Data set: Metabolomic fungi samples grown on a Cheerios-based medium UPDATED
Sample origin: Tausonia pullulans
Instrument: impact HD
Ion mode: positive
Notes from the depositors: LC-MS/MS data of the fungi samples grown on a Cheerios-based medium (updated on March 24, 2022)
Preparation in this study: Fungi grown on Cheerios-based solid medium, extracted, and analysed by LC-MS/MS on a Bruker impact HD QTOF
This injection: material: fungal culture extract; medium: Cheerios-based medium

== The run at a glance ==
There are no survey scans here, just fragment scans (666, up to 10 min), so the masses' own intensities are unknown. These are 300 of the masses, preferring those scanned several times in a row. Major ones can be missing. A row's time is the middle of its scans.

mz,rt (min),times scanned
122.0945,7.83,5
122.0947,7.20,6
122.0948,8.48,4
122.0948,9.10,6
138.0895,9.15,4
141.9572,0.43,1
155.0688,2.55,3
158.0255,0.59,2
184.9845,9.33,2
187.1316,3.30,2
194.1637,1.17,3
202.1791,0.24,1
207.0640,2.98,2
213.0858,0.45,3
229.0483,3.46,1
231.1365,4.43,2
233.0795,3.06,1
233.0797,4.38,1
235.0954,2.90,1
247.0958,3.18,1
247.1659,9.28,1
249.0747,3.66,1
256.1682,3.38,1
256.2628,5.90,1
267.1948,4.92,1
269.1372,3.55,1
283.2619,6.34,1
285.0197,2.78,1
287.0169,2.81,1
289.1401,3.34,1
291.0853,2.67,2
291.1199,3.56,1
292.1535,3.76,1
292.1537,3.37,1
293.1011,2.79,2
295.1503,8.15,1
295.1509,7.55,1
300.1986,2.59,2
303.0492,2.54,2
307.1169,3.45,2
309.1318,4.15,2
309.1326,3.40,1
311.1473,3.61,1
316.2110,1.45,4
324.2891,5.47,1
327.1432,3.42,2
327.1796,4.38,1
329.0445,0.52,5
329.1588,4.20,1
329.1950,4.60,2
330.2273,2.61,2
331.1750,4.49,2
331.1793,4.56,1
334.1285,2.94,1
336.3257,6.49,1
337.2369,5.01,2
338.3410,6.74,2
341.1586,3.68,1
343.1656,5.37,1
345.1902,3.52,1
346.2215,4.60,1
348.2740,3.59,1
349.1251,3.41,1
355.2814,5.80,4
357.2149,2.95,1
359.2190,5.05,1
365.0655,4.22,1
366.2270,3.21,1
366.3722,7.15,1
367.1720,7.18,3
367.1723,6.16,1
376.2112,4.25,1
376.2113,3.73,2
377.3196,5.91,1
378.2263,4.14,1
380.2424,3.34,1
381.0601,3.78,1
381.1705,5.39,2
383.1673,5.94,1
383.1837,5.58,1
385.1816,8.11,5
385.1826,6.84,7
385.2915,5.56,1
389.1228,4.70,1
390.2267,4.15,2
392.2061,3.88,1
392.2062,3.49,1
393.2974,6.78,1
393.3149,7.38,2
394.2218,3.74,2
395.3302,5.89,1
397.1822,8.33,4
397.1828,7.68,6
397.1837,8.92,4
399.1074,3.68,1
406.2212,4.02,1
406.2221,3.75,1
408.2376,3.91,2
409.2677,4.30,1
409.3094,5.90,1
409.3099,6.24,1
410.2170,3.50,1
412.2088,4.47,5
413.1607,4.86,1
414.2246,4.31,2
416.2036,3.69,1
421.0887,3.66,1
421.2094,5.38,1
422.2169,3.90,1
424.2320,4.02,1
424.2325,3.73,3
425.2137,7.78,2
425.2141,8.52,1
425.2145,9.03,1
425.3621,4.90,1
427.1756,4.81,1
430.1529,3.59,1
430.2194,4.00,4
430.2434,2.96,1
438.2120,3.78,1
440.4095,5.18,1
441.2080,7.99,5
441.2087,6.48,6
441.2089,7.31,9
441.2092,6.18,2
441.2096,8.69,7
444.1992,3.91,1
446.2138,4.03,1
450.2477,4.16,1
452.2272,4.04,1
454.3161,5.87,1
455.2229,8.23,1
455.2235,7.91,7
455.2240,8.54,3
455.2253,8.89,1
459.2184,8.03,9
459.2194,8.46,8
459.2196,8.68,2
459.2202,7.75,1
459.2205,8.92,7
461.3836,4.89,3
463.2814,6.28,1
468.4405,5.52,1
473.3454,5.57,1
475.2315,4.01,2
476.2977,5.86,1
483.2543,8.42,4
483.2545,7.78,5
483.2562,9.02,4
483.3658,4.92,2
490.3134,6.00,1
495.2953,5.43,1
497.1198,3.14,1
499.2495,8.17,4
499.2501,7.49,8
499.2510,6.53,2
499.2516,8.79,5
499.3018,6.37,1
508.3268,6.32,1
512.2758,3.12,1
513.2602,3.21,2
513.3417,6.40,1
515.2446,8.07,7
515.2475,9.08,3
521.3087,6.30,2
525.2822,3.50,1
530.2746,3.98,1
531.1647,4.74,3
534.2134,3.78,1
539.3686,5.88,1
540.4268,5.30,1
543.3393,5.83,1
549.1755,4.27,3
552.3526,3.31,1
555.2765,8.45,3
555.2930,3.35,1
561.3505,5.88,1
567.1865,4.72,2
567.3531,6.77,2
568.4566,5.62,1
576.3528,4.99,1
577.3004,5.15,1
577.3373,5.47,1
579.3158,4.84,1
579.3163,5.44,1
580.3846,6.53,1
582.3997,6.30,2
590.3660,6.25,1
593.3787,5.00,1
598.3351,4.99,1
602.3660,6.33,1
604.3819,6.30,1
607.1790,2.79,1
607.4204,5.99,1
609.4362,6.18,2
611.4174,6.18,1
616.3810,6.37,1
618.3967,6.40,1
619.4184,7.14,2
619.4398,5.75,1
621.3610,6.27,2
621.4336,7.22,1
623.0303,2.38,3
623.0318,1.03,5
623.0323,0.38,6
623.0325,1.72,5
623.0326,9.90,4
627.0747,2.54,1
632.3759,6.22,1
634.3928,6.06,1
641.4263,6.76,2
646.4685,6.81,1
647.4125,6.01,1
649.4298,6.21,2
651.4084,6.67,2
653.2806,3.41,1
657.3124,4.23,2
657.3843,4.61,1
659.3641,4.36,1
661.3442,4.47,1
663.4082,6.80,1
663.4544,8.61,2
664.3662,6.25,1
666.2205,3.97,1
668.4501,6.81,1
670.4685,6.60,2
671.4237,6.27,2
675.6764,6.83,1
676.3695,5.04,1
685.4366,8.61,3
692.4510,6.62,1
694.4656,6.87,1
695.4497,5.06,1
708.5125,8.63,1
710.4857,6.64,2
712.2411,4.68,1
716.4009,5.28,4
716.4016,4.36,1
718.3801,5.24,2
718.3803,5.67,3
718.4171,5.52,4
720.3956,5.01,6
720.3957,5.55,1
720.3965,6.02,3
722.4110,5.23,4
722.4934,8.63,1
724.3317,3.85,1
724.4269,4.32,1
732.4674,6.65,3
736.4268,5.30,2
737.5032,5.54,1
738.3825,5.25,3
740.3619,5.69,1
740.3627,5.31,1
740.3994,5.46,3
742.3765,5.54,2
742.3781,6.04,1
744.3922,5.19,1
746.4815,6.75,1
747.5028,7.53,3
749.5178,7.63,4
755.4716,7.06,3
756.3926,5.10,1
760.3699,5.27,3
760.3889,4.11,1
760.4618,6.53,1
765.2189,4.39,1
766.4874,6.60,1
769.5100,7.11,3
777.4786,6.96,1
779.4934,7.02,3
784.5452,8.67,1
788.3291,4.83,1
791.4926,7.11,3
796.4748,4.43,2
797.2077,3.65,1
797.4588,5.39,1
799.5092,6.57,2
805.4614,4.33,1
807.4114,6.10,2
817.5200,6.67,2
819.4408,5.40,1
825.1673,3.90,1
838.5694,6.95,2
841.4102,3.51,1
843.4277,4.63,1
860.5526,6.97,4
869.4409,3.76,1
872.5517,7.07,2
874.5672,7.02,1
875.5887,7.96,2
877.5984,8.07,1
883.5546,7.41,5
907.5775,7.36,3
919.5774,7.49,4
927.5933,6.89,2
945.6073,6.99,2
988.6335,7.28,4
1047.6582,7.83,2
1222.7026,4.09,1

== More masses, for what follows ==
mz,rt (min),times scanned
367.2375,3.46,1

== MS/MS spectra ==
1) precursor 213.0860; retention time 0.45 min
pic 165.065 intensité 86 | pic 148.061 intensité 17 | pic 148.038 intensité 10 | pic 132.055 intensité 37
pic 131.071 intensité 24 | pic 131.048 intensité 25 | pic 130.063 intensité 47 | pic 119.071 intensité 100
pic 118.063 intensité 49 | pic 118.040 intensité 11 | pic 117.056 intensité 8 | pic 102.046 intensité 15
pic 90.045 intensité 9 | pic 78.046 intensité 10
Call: [M+H]+ of C9H12N2O4; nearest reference c1(C(O)C(N)CO)ccc([N+](=O)[O-])cc1, or a close isomer. (Benzenoids / Benzene and substituted derivatives).
Assigned peaks: 118.040 = C8H6O+• | 118.063 = C8H8N+ (CH5NO4 lost) | 119.071 = C8H9N+• | 148.038 = C8H6NO2+ | 148.061 = C8H8N2O+• | 165.065 = C8H9N2O2+ (CH4O2 lost)

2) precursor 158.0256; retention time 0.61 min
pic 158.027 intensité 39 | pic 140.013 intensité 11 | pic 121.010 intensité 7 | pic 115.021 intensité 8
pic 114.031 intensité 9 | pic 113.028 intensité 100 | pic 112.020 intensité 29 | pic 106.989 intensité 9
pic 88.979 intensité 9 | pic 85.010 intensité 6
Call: [M+H]+ of C6H7NO2S, probably Cc1ncsc1CC(=O)O. (p = 0.74).
Assigned peaks: 85.010 = C4H5S+ (C2H3NO2 lost) | 112.020 = C5H6NS+ (CH2O2 lost) | 115.021 = C5H7OS+ (HNCO lost) | 158.027 = C6H8NO2S+ (precursor)
Candidates for C6H7NO2S [M+H]+, with the chance of each: Cc1ncsc1CC(=O)O 0.74 | none of these 0.26

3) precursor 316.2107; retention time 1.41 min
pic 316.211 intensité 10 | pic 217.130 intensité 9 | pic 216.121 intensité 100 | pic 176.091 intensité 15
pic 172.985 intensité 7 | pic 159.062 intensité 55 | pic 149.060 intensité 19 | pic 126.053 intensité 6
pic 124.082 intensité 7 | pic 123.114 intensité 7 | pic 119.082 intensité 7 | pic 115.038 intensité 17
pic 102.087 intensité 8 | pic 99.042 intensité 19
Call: Tentatively COC(=O)CCC(=O)OCCN1C(C)(C)CC(O)CC1(C)C (C16H29NO5, [M+H]+). (p = 0.67). Likely class: Fatty Acyls. A better scan would help confirm this.
Assigned peaks: 115.038 = C5H7O3+ | 126.053 = C6H8NO2+ | 216.121 = C10H18NO4+ | 316.211 = C16H30NO5+ (precursor)
Candidates for C16H29NO5 [M+H]+, with the chance of each: COC(=O)CCC(=O)OCCN1C(C)(C)CC(O)CC1(C)C 0.67 | C=C(CC(=O)OC)OOCCN1C(C)(C)CC(O)CC1(C)C 0.03 | none of these 0.30

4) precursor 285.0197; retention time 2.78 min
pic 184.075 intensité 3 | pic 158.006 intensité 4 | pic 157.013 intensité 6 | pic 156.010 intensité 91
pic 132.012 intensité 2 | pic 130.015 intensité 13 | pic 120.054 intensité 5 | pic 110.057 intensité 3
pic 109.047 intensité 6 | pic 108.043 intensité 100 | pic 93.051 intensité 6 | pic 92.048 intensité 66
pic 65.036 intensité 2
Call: C10H9ClN4O2S, seen as [M+H]+. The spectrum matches Sulfachloropyridazine, Nc1ccc(S(=O)(=O)Nc2ccc(Cl)nn2)cc1 (MSI level 2). Compound class: Benzene and substituted derivatives.
Assigned peaks: 92.048 = C6H6N+ from *c1ccc(N)cc1 | 108.043 = C6H6NO+ | 120.054 = C6H6N3+ | 130.015 = C4H5ClN3+ from *Nc1ccc(Cl)nn1 | 156.010 = C6H6NO2S+ from *S(=O)(=O)c1ccc(N)cc1

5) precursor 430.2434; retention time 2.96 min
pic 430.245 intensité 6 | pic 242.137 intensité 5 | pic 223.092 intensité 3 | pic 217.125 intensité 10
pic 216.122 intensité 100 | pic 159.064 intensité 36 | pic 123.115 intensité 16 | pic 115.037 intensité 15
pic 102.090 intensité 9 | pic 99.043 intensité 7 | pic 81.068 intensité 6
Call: [M+H]+ of C21H35NO8, probably COC(=O)CCC(=O)OCCN1C(C)(C)CC(OC(=O)CCC(=O)OC)CC1(C)C. (p = 0.78). Likely class: Carboxylic acids and derivatives.
Assigned peaks: 81.068 = C6H9+ | 99.043 = C5H7O2+ | 102.090 = C5H12NO+ | 115.037 = C5H7O3+ from *C(=O)CCC(=O)OC | 123.115 = C9H15+ | 159.064 = C7H11O4+ from *CCOC(=O)CCC(=O)OC | 216.122 = C10H18NO4+ | 242.137 = C12H20NO4+
Candidates for C21H35NO8 [M+H]+, with the chance of each: COC(=O)CCC(=O)OCCN1C(C)(C)CC(OC(=O)CCC(=O)OC)CC1(C)C 0.78 | none of these 0.22

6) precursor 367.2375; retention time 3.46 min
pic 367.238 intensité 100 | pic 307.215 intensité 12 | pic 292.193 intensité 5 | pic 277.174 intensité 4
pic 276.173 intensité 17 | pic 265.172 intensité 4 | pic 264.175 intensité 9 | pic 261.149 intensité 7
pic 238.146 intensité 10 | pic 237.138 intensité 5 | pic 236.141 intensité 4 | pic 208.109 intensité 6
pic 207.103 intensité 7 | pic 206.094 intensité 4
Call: Neutral formula C23H30N2O2 ([M+H]+); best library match Fumigaclavine C, SMILES C=CC(C)(C)c1[nH]c2cccc3c2c1CC1C3C(OC(C)=O)C(C)CN1C. (Alkaloids and derivatives > Ergoline and derivatives).
Assigned peaks: 206.094 = C15H12N+ | 207.103 = C15H13N+• | 208.109 = C15H14N+ | 236.141 = C17H18N+ | 261.149 = C19H19N+• | 276.173 = C20H22N+ (C3H9NO2 lost) | 307.215 = C21H27N2+ from *C1C(C)CN(C)C2Cc3c(C(C)(C)C=C)[nH]c4cccc(c34)C12 | 367.238 = C23H31N2O2+ (precursor)

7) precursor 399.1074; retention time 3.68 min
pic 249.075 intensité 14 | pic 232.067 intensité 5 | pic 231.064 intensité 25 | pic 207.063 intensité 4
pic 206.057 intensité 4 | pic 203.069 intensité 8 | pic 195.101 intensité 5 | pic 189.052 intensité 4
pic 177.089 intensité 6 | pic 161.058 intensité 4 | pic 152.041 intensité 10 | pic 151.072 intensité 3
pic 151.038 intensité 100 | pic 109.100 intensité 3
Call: [M+H]+ of C21H18O8; a weak lead is Mitorubrinol, Cc1cc(O)cc(O)c1C(=O)OC1(C)C(=O)C=C2C=C(C=CCO)OC=C2C1=O or something close to it. (p = 0.50).
Assigned peaks: 151.038 = C8H7O3+ | 161.058 = C10H9O2+ | 177.089 = C11H13O2+ | 189.052 = C11H9O3+ | 203.069 = C12H11O3+ | 207.063 = C11H11O4+ | 231.064 = C13H11O4+
Candidates, with the chance of each: Mitorubrinol, Cc1cc(O)cc(O)c1C(=O)OC1(C)C(=O)C=C2C=C(C=CCO)OC=C2C1=O as [M+H]+ 0.40 | Montagnuphilone A, Cc1cc(O)cc(O)c1C(=O)OC1CC2=C(COC(C=CC(=O)O)=C2)C(=O)C1(C)O as [M+H-H2O]+ 0.04 | none of these 0.56

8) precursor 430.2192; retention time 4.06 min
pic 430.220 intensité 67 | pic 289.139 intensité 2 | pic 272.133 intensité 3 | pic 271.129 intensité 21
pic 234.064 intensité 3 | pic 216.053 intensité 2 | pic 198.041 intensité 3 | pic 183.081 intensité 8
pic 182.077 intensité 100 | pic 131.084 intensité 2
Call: Putatively Berkedrimane B (C22H33NO6, [M+Na]+): CC(=O)NC(C(=O)OC1CCC(C)(C)C2CC=C3C(=O)OCC3(O)C12C)C(C)C. Compound class: Organoheterocyclic compounds / Naphthofurans.
Assigned peaks: 182.077 = C7H13NNaO3+ | 271.129 = C17H19O3+ | 430.220 = C22H33NNaO6+ (precursor)

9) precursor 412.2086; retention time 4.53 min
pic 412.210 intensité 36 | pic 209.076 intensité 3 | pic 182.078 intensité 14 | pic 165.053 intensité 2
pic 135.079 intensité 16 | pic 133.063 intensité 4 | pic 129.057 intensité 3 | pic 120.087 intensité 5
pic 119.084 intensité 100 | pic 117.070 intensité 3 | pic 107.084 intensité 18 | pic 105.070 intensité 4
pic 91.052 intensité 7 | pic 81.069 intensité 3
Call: Ion C22H31NNaO5+, likely [M+Na]+ of C22H31NO5; structure open. A better scan would help confirm this. (p = 0.89).
Assigned peaks: 107.084 = C8H11+ | 119.084 = C9H11+ | 135.079 = C9H11O+ | 182.078 = C7H13NNaO3+ | 412.210 = C22H31NNaO5+ (precursor)
Candidates for C22H31NO5 [M+Na]+, with the chance of each: Purpuride C, CC(=O)NC(C(=O)OC1CCC(C)(C)C2CC=C3C(=O)OC=C3C12C)C(C)C 0.27 | none of these 0.73

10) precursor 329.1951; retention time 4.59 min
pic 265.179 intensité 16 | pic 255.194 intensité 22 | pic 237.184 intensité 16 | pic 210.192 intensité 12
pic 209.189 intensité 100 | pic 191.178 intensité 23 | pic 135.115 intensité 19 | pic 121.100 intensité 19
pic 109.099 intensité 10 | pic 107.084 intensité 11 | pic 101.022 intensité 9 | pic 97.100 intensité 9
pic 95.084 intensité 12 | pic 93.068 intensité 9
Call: Level 3: C17H28O6 | [M+H]+ | 2-[(1S)-1-carboxyundecyl]-5-oxotetrahydrofuran-2-carboxylic acid or isomer | CCCCCCCCCCC(C(=O)O)C1(C(=O)O)CCC(=O)O1 The spectrum does not place double bonds or branches. (Organic acids and derivatives > Carboxylic acids and derivatives).
Assigned peaks: 93.068 = C7H9+ | 95.084 = C7H11+ | 101.022 = C4H5O3+ | 107.084 = C8H11+ | 109.099 = C8H13+ | 121.100 = C9H13+ | 135.115 = C10H15+ | 191.178 = C14H23+ | 209.189 = C14H25O+ | 255.194 = C15H27O3+ (C2H2O3 lost)

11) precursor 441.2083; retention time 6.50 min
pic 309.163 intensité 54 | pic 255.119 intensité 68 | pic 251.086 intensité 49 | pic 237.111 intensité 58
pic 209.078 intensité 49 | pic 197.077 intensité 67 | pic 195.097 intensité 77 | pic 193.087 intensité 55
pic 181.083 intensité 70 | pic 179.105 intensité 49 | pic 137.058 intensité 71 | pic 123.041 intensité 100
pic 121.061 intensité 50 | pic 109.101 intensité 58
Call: Ion C20H34NaO9+, likely [M+Na]+ of C20H34O9; structure open. A better scan would help confirm this. (p = 0.81).
Assigned peaks: 109.101 = C8H13+ | 121.061 = C6H10NaO+ | 137.058 = C8H9O2+ | 179.105 = C11H15O2+ | 195.097 = C9H16NaO3+ | 197.077 = C8H14NaO4+ | 209.078 = C11H13O4+ | 237.111 = C13H17O4+ | 251.086 = C11H16NaO5+ | 255.119 = C13H19O5+ | 309.163 = C15H26NaO5+

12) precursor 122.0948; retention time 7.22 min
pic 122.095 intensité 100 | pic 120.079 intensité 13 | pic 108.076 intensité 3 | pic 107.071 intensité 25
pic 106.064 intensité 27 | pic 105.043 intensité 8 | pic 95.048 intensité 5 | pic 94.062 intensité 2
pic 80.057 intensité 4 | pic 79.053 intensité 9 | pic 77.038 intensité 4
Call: Ion C8H12N+, likely [M+H]+ of C8H11N; structure open. (p = 0.89).
Assigned peaks: 77.038 = C6H5+ (C2H7N lost) | 79.053 = C6H7+ (C2H5N lost) | 106.064 = C7H8N+ (CH4 lost) | 107.071 = C7H9N+• | 122.095 = C8H12N+ (precursor)
Candidates for C8H11N [M+H]+, with the chance of each: 2,4,6-Trimethylpyridine, Cc1cc(C)nc(C)c1 0.21 | 3,5-Xylidine, Cc1cc(C)cc(N)c1 0.04 | 2,3-Xylidine, Cc1cccc(N)c1C 0.03 | 2,4-Dimethylaniline, Cc1ccc(N)c(C)c1 0.03 | none of these 0.69

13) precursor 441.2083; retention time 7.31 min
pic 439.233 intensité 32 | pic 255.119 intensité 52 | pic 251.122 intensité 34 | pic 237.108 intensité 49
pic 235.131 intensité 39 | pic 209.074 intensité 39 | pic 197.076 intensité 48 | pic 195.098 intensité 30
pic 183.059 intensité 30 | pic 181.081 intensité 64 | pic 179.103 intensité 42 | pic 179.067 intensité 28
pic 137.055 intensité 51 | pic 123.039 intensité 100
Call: Ion C20H34NaO9+, likely [M+Na]+ of C20H34O9; structure open. A better scan would help confirm this. (p = 0.81).
Assigned peaks: 179.067 = C8H12NaO3+ | 179.103 = C9H16NaO2+ | 195.098 = C9H16NaO3+ | 235.131 = C14H19O3+ | 237.108 = C11H18NaO4+ | 251.122 = C12H20NaO4+ | 255.119 = C11H20NaO5+

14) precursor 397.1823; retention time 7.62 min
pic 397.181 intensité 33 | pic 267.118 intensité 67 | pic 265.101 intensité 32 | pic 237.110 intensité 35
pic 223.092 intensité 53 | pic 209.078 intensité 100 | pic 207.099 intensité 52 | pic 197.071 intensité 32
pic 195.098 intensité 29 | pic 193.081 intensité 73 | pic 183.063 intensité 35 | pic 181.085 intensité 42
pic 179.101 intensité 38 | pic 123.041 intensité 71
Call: Ion C18H30NaO8+, likely [M+Na]+ of C18H30O8; structure open. A better scan would help confirm this. (p = 0.84).
Assigned peaks: 181.085 = C10H13O3+ | 183.063 = C9H11O4+ | 193.081 = C9H14NaO3+ | 195.098 = C9H16NaO3+ | 207.099 = C12H15O3+ | 223.092 = C10H16NaO4+ | 237.110 = C13H17O4+ | 265.101 = C12H18NaO5+ | 267.118 = C12H20NaO5+ | 397.181 = C18H30NaO8+ (precursor)

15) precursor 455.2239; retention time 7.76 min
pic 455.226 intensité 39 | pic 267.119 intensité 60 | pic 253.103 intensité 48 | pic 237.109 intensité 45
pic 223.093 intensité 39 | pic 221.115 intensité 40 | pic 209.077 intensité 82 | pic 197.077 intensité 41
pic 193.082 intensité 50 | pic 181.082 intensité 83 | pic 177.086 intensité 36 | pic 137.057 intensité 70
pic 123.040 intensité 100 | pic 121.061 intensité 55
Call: Ion C21H36NaO9+, likely [M+Na]+ of C21H36O9; structure open. (p = 0.82).
Assigned peaks: 121.061 = C6H10NaO+ | 137.057 = C6H10NaO2+ | 177.086 = C9H14NaO2+ | 181.082 = C8H14NaO3+ | 193.082 = C9H14NaO3+ | 197.077 = C8H14NaO4+ | 209.077 = C9H14NaO4+ | 221.115 = C13H17O3+ | 237.109 = C13H17O4+ | 253.103 = C11H18NaO5+ | 267.119 = C12H20NaO5+ | 455.226 = C21H36NaO9+ (precursor)

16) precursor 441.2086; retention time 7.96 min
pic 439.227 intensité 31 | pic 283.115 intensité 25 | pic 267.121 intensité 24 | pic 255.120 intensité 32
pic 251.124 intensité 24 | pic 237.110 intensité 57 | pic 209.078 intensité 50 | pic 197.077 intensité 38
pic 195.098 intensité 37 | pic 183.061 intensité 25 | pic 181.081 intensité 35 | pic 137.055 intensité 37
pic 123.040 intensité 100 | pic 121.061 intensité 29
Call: Ion C20H34NaO9+, likely [M+Na]+ of C20H34O9; structure open. A better scan would help confirm this. (p = 0.81).
Assigned peaks: 121.061 = C6H10NaO+ | 137.055 = C6H10NaO2+ | 181.081 = C8H14NaO3+ | 183.061 = C7H12NaO4+ | 197.077 = C8H14NaO4+ | 209.078 = C11H13O4+ | 237.110 = C13H17O4+ | 251.124 = C12H20NaO4+ | 255.120 = C13H19O5+ | 267.121 = C14H19O5+ | 283.115 = C14H19O6+

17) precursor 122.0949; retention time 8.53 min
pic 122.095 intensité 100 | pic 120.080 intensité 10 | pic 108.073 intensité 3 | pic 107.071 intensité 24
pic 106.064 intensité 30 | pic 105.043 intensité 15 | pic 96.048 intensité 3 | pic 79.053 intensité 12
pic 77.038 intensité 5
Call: Ion C8H12N+, likely [M+H]+ of C8H11N; structure open. (p = 0.89).
Assigned peaks: 77.038 = C6H5+ (C2H7N lost) | 79.053 = C6H7+ (C2H5N lost) | 106.064 = C7H8N+ (CH4 lost) | 107.071 = C7H9N+• | 122.095 = C8H12N+ (precursor)
Candidates for C8H11N [M+H]+, with the chance of each: 2,4,6-Trimethylpyridine, Cc1cc(C)nc(C)c1 0.21 | 3,5-Xylidine, Cc1cc(C)cc(N)c1 0.04 | 2,3-Xylidine, Cc1cccc(N)c1C 0.03 | 2,4-Dimethylaniline, Cc1ccc(N)c(C)c1 0.03 | none of these 0.69

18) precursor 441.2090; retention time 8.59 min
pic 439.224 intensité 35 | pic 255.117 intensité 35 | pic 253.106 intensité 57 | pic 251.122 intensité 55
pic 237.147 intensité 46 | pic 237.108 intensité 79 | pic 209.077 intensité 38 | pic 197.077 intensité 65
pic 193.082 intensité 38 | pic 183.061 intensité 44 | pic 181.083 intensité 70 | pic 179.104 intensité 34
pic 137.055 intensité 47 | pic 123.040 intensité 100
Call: Ion C20H34NaO9+, likely [M+Na]+ of C20H34O9; structure open. A better scan would help confirm this. (p = 0.81).
Assigned peaks: 137.055 = C6H10NaO2+ | 179.104 = C11H15O2+ | 183.061 = C7H12NaO4+ | 193.082 = C9H14NaO3+ | 197.077 = C8H14NaO4+ | 209.077 = C9H14NaO4+ | 237.108 = C11H18NaO4+ | 237.147 = C14H21O3+ | 251.122 = C12H20NaO4+ | 255.117 = C11H20NaO5+

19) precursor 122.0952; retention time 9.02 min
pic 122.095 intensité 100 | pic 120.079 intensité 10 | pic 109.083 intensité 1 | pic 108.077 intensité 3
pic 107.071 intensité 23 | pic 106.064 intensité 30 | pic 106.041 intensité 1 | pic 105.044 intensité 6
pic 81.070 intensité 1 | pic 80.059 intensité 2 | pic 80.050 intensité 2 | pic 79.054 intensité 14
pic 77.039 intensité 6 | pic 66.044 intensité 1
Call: Ion C8H12N+, likely [M+H]+ of C8H11N; structure open. (p = 0.89).
Assigned peaks: 79.054 = C6H7+ (C2H5N lost) | 81.070 = C6H9+ (C2H3N lost) | 106.064 = C7H8N+ (CH4 lost) | 107.071 = C7H9N+• | 122.095 = C8H12N+ (precursor)
Candidates for C8H11N [M+H]+, with the chance of each: 2,4,6-Trimethylpyridine, Cc1cc(C)nc(C)c1 0.21 | 3,5-Xylidine, Cc1cc(C)cc(N)c1 0.04 | 2,3-Xylidine, Cc1cccc(N)c1C 0.03 | 2,4-Dimethylaniline, Cc1ccc(N)c(C)c1 0.03 | none of these 0.69

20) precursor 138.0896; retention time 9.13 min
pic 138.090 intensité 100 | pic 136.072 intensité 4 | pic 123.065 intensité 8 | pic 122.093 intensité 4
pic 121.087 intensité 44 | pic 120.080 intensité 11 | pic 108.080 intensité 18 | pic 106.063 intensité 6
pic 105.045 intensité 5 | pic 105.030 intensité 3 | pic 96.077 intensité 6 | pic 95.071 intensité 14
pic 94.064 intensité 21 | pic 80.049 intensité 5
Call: Ion C8H12NO+, likely [M+H]+ of C8H11NO; structure open. (p = 0.91).
Assigned peaks: 80.049 = C5H6N+ (C3H6O lost) | 94.064 = C6H8N+ (C2H4O lost) | 108.080 = C7H10N+ (CH2O lost) | 120.080 = C8H10N+ (H2O lost) | 121.087 = C8H11N+• | 138.090 = C8H12NO+ (precursor)

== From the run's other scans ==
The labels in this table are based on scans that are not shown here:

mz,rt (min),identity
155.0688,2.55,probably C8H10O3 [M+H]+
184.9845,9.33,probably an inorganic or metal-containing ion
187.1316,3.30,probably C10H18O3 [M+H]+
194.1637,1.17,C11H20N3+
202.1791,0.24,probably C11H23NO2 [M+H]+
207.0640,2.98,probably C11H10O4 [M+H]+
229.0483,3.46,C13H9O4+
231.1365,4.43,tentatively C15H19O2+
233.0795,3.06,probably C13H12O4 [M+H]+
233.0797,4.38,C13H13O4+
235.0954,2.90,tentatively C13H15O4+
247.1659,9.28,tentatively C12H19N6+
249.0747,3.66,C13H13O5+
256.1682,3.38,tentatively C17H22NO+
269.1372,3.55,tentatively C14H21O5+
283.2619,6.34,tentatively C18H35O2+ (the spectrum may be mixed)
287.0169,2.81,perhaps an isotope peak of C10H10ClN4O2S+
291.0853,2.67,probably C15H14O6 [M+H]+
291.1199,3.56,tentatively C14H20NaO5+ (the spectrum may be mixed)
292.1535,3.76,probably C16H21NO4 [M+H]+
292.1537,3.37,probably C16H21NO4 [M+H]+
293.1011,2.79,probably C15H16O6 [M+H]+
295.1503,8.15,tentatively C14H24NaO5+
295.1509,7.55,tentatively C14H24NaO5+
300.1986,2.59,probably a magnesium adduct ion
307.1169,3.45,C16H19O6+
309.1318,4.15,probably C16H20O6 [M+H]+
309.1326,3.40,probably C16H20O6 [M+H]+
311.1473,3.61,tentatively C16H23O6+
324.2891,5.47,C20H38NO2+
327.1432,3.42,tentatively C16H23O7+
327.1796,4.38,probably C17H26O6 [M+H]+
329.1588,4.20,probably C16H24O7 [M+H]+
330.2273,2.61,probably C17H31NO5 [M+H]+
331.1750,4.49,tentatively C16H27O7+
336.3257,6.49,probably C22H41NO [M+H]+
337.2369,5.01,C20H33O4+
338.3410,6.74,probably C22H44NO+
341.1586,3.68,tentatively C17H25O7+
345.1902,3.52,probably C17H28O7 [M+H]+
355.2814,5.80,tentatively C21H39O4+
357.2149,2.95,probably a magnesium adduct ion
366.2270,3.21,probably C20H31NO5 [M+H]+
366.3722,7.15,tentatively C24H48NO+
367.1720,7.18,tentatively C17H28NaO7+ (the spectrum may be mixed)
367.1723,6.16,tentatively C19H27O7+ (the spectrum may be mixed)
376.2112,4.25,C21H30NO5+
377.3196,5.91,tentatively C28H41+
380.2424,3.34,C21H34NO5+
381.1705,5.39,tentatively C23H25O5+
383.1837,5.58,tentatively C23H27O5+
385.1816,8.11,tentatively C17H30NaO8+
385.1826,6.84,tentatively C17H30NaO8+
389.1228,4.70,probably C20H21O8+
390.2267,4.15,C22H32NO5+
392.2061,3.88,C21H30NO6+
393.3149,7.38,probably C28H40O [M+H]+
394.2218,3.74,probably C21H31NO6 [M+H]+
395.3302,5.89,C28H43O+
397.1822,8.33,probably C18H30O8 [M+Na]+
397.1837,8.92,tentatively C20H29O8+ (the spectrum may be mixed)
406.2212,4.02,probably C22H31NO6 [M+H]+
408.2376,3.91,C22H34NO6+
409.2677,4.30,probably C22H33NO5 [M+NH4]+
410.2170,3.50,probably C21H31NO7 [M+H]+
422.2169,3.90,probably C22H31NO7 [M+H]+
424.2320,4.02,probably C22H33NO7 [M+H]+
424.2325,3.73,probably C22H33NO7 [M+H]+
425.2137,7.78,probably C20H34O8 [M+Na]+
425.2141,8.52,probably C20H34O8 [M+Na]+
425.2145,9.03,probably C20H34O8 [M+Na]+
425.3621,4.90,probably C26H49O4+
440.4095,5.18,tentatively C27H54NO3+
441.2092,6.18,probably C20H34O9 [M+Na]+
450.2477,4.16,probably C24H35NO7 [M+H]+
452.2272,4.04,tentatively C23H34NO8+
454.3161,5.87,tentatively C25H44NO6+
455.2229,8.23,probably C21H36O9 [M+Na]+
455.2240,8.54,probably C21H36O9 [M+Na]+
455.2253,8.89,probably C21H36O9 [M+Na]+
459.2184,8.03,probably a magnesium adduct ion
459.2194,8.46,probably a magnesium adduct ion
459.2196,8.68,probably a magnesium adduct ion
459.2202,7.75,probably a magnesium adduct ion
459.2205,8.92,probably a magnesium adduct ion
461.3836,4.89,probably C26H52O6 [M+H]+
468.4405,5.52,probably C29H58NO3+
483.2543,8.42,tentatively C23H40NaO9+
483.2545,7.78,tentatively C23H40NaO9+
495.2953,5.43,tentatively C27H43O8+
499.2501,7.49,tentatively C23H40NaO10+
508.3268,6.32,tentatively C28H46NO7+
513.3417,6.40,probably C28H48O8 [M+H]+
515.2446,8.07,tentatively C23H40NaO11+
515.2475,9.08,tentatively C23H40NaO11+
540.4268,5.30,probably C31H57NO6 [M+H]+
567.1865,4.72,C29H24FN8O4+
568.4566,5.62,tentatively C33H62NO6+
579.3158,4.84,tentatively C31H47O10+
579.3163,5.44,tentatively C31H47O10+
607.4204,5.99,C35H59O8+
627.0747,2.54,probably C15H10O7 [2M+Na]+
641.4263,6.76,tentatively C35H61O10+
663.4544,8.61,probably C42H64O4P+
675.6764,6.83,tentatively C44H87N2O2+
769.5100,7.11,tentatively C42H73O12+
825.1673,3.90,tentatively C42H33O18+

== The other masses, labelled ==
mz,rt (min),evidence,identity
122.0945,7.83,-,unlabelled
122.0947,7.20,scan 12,probably C8H11N [M+H]+
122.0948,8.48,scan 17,probably C8H11N [M+H]+
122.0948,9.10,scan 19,probably C8H11N [M+H]+
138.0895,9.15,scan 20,probably C8H11NO [M+H]+
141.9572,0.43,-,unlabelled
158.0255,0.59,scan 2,"likely Cc1ncsc1CC(=O)O, C6H7NO2S [M+H]+"
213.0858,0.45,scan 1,"tentatively NC(CO)C(O)c1ccc([N+](=O)[O-])cc1 or an isomer, C9H12N2O4 [M+H]+"
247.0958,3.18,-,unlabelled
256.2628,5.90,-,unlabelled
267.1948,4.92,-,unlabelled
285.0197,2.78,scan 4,"putatively Sulfachloropyridazine, C10H9ClN4O2S [M+H]+, often an added standard"
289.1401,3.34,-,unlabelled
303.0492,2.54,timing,probably [M+H]+ of the molecule that gives 627.0747 (C15H10O7)
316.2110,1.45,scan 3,"tentatively COC(=O)CCC(=O)OCCN1C(C)(C)CC(O)CC1(C)C, C16H29NO5 [M+H]+, usually a lab contaminant"
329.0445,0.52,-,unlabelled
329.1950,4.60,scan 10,"tentatively 2-[(1S)-1-carboxyundecyl]-5-oxotetrahydrofuran-2-carboxylic acid or an isomer, C17H28O6 [M+H]+"
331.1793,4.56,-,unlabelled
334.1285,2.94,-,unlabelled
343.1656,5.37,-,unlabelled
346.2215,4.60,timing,probably [M+NH4]+ of the molecule that gives 329.1950 (C17H28O6)
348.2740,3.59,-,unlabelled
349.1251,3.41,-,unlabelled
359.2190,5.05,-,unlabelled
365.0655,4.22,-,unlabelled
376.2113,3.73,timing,probably [M+H-H2O]+ of the molecule that gives 394.2218 (C21H31NO6)
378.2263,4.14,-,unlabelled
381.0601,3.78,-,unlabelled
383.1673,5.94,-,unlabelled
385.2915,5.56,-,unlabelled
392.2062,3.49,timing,probably [M+H-H2O]+ of the molecule that gives 410.2170 (C21H31NO7)
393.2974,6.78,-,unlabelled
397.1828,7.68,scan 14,probably C18H30O8 [M+Na]+
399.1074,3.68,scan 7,"tentatively Mitorubrinol or an isomer, C21H18O8 [M+H]+"
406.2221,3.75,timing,probably [M+H-H2O]+ of the molecule that gives 424.2325 (C22H33NO7)
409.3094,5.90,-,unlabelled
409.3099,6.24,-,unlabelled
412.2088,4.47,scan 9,probably C22H31NO5 [M+Na]+
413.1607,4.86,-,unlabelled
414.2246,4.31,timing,probably [M+Na]+ of the molecule that gives 409.2677 (C22H33NO5)
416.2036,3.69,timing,probably [M+Na]+ of the molecule that gives 394.2218 (C21H31NO6)
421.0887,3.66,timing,probably [M+Na]+ of the molecule that gives 399.1074 (tentatively Mitorubrinol or an isomer)
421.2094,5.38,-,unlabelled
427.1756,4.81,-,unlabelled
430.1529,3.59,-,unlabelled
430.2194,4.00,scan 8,"putatively Berkedrimane B, C22H33NO6 [M+Na]+"
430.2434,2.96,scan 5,"likely COC(=O)CCC(=O)OCCN1C(C)(C)CC(OC(=O)CCC(=O)OC)CC1(C)C, C21H35NO8 [M+H]+, usually a lab contaminant"
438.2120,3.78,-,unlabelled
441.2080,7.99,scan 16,probably C20H34O9 [M+Na]+
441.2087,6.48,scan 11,probably C20H34O9 [M+Na]+
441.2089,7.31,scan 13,probably C20H34O9 [M+Na]+
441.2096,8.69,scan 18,probably C20H34O9 [M+Na]+
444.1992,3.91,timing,probably [M+Na]+ of the molecule that gives 422.2169 (C22H31NO7)
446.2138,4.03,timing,probably [M+Na]+ of the molecule that gives 424.2320 (C22H33NO7)
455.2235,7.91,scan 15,probably C21H36O9 [M+Na]+
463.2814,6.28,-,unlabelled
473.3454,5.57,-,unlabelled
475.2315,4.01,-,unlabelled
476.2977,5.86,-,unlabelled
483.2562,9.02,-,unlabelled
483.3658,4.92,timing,probably [M+Na]+ of the molecule that gives 461.3836 (C26H52O6)
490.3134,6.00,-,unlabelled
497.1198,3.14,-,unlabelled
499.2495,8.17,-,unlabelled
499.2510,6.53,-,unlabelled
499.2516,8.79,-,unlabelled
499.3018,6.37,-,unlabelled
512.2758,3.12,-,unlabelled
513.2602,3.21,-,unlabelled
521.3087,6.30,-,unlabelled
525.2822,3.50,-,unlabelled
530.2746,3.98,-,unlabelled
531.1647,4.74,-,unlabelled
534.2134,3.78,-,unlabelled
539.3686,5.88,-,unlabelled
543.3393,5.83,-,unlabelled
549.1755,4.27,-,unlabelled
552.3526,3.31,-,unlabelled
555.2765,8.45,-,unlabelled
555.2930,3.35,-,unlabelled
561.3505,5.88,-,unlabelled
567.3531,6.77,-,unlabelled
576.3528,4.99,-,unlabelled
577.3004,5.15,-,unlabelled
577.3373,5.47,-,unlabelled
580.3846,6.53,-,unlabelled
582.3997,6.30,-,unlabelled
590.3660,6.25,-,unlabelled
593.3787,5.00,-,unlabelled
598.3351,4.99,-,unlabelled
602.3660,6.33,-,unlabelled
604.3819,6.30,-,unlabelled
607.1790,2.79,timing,probably [2M+Na]+ of the molecule that gives 293.1011 (C15H16O6)
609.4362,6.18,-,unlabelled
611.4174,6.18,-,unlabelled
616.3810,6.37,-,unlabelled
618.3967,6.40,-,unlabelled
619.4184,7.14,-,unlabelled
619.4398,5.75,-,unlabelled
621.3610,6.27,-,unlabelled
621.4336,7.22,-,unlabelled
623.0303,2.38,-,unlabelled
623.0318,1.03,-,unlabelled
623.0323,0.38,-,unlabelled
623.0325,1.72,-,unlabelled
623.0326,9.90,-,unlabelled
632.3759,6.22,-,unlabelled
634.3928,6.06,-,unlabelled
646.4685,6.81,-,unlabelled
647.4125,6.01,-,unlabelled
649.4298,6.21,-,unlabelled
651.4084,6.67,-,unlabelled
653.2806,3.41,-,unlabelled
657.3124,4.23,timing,probably [2M+H]+ of the molecule that gives 329.1588 (C16H24O7)
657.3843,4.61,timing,probably [2M+H]+ of the molecule that gives 329.1950 (C17H28O6)
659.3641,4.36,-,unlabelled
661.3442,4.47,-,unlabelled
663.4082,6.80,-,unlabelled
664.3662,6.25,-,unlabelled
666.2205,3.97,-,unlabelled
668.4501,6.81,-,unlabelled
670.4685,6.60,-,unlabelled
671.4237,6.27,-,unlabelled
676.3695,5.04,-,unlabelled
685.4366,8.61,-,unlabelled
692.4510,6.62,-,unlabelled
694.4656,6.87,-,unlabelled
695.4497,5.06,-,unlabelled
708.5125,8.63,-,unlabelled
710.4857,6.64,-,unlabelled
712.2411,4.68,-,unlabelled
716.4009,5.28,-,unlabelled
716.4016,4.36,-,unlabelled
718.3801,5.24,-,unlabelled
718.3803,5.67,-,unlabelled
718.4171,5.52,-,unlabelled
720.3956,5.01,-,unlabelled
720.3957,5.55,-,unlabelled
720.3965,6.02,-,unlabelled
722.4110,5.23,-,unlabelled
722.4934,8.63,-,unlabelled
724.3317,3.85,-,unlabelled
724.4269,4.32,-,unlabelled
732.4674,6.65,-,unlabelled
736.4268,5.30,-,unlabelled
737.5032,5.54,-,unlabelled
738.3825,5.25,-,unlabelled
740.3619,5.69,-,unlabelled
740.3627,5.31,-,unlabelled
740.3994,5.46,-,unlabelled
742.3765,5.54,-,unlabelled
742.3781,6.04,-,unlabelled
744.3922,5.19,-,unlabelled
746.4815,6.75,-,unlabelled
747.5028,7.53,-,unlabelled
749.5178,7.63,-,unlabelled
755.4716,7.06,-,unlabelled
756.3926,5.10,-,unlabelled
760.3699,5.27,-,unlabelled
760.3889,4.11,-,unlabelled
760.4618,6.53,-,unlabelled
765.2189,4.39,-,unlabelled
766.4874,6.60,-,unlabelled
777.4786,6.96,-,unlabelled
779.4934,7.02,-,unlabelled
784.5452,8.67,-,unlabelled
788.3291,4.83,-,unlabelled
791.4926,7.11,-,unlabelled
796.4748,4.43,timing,probably [2M+NH4]+ of the molecule that gives 412.2088 (C22H31NO5)
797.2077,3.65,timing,probably [2M+H]+ of the molecule that gives 399.1074 (tentatively Mitorubrinol or an isomer)
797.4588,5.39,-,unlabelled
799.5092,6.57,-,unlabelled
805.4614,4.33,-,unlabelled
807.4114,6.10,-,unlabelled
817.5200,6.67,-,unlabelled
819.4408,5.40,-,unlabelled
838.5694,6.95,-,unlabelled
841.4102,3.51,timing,probably [2M+Na]+ of the molecule that gives 410.2170 (C21H31NO7)
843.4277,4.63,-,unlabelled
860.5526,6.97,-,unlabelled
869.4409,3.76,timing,probably [2M+Na]+ of the molecule that gives 424.2325 (C22H33NO7)
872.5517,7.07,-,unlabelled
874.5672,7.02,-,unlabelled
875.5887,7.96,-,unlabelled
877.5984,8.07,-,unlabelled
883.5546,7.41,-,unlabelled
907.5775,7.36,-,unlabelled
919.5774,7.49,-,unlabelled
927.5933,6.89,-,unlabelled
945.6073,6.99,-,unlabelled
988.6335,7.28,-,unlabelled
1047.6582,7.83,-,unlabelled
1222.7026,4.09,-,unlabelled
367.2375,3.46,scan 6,"putatively Fumigaclavine C, C23H30N2O2 [M+H]+"

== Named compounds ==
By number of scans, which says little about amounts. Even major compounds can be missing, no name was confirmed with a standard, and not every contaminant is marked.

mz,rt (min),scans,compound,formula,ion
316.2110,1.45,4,"tentatively COC(=O)CCC(=O)OCCN1C(C)(C)CC(O)CC1(C)C, usually a lab contaminant",C16H29NO5,[M+H]+
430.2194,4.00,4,putatively Berkedrimane B,C22H33NO6,[M+Na]+
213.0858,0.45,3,tentatively NC(CO)C(O)c1ccc([N+](=O)[O-])cc1 or an isomer,C9H12N2O4,[M+H]+
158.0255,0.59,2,likely Cc1ncsc1CC(=O)O,C6H7NO2S,[M+H]+
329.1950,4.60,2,tentatively 2-[(1S)-1-carboxyundecyl]-5-oxotetrahydrofuran-2-carboxylic acid or an isomer,C17H28O6,[M+H]+
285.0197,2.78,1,"putatively Sulfachloropyridazine, often an added standard",C10H9ClN4O2S,[M+H]+
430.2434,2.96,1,"likely COC(=O)CCC(=O)OCCN1C(C)(C)CC(OC(=O)CCC(=O)OC)CC1(C)C, usually a lab contaminant",C21H35NO8,[M+H]+
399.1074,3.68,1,tentatively Mitorubrinol or an isomer,C21H18O8,[M+H]+
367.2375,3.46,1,putatively Fumigaclavine C,C23H30N2O2,[M+H]+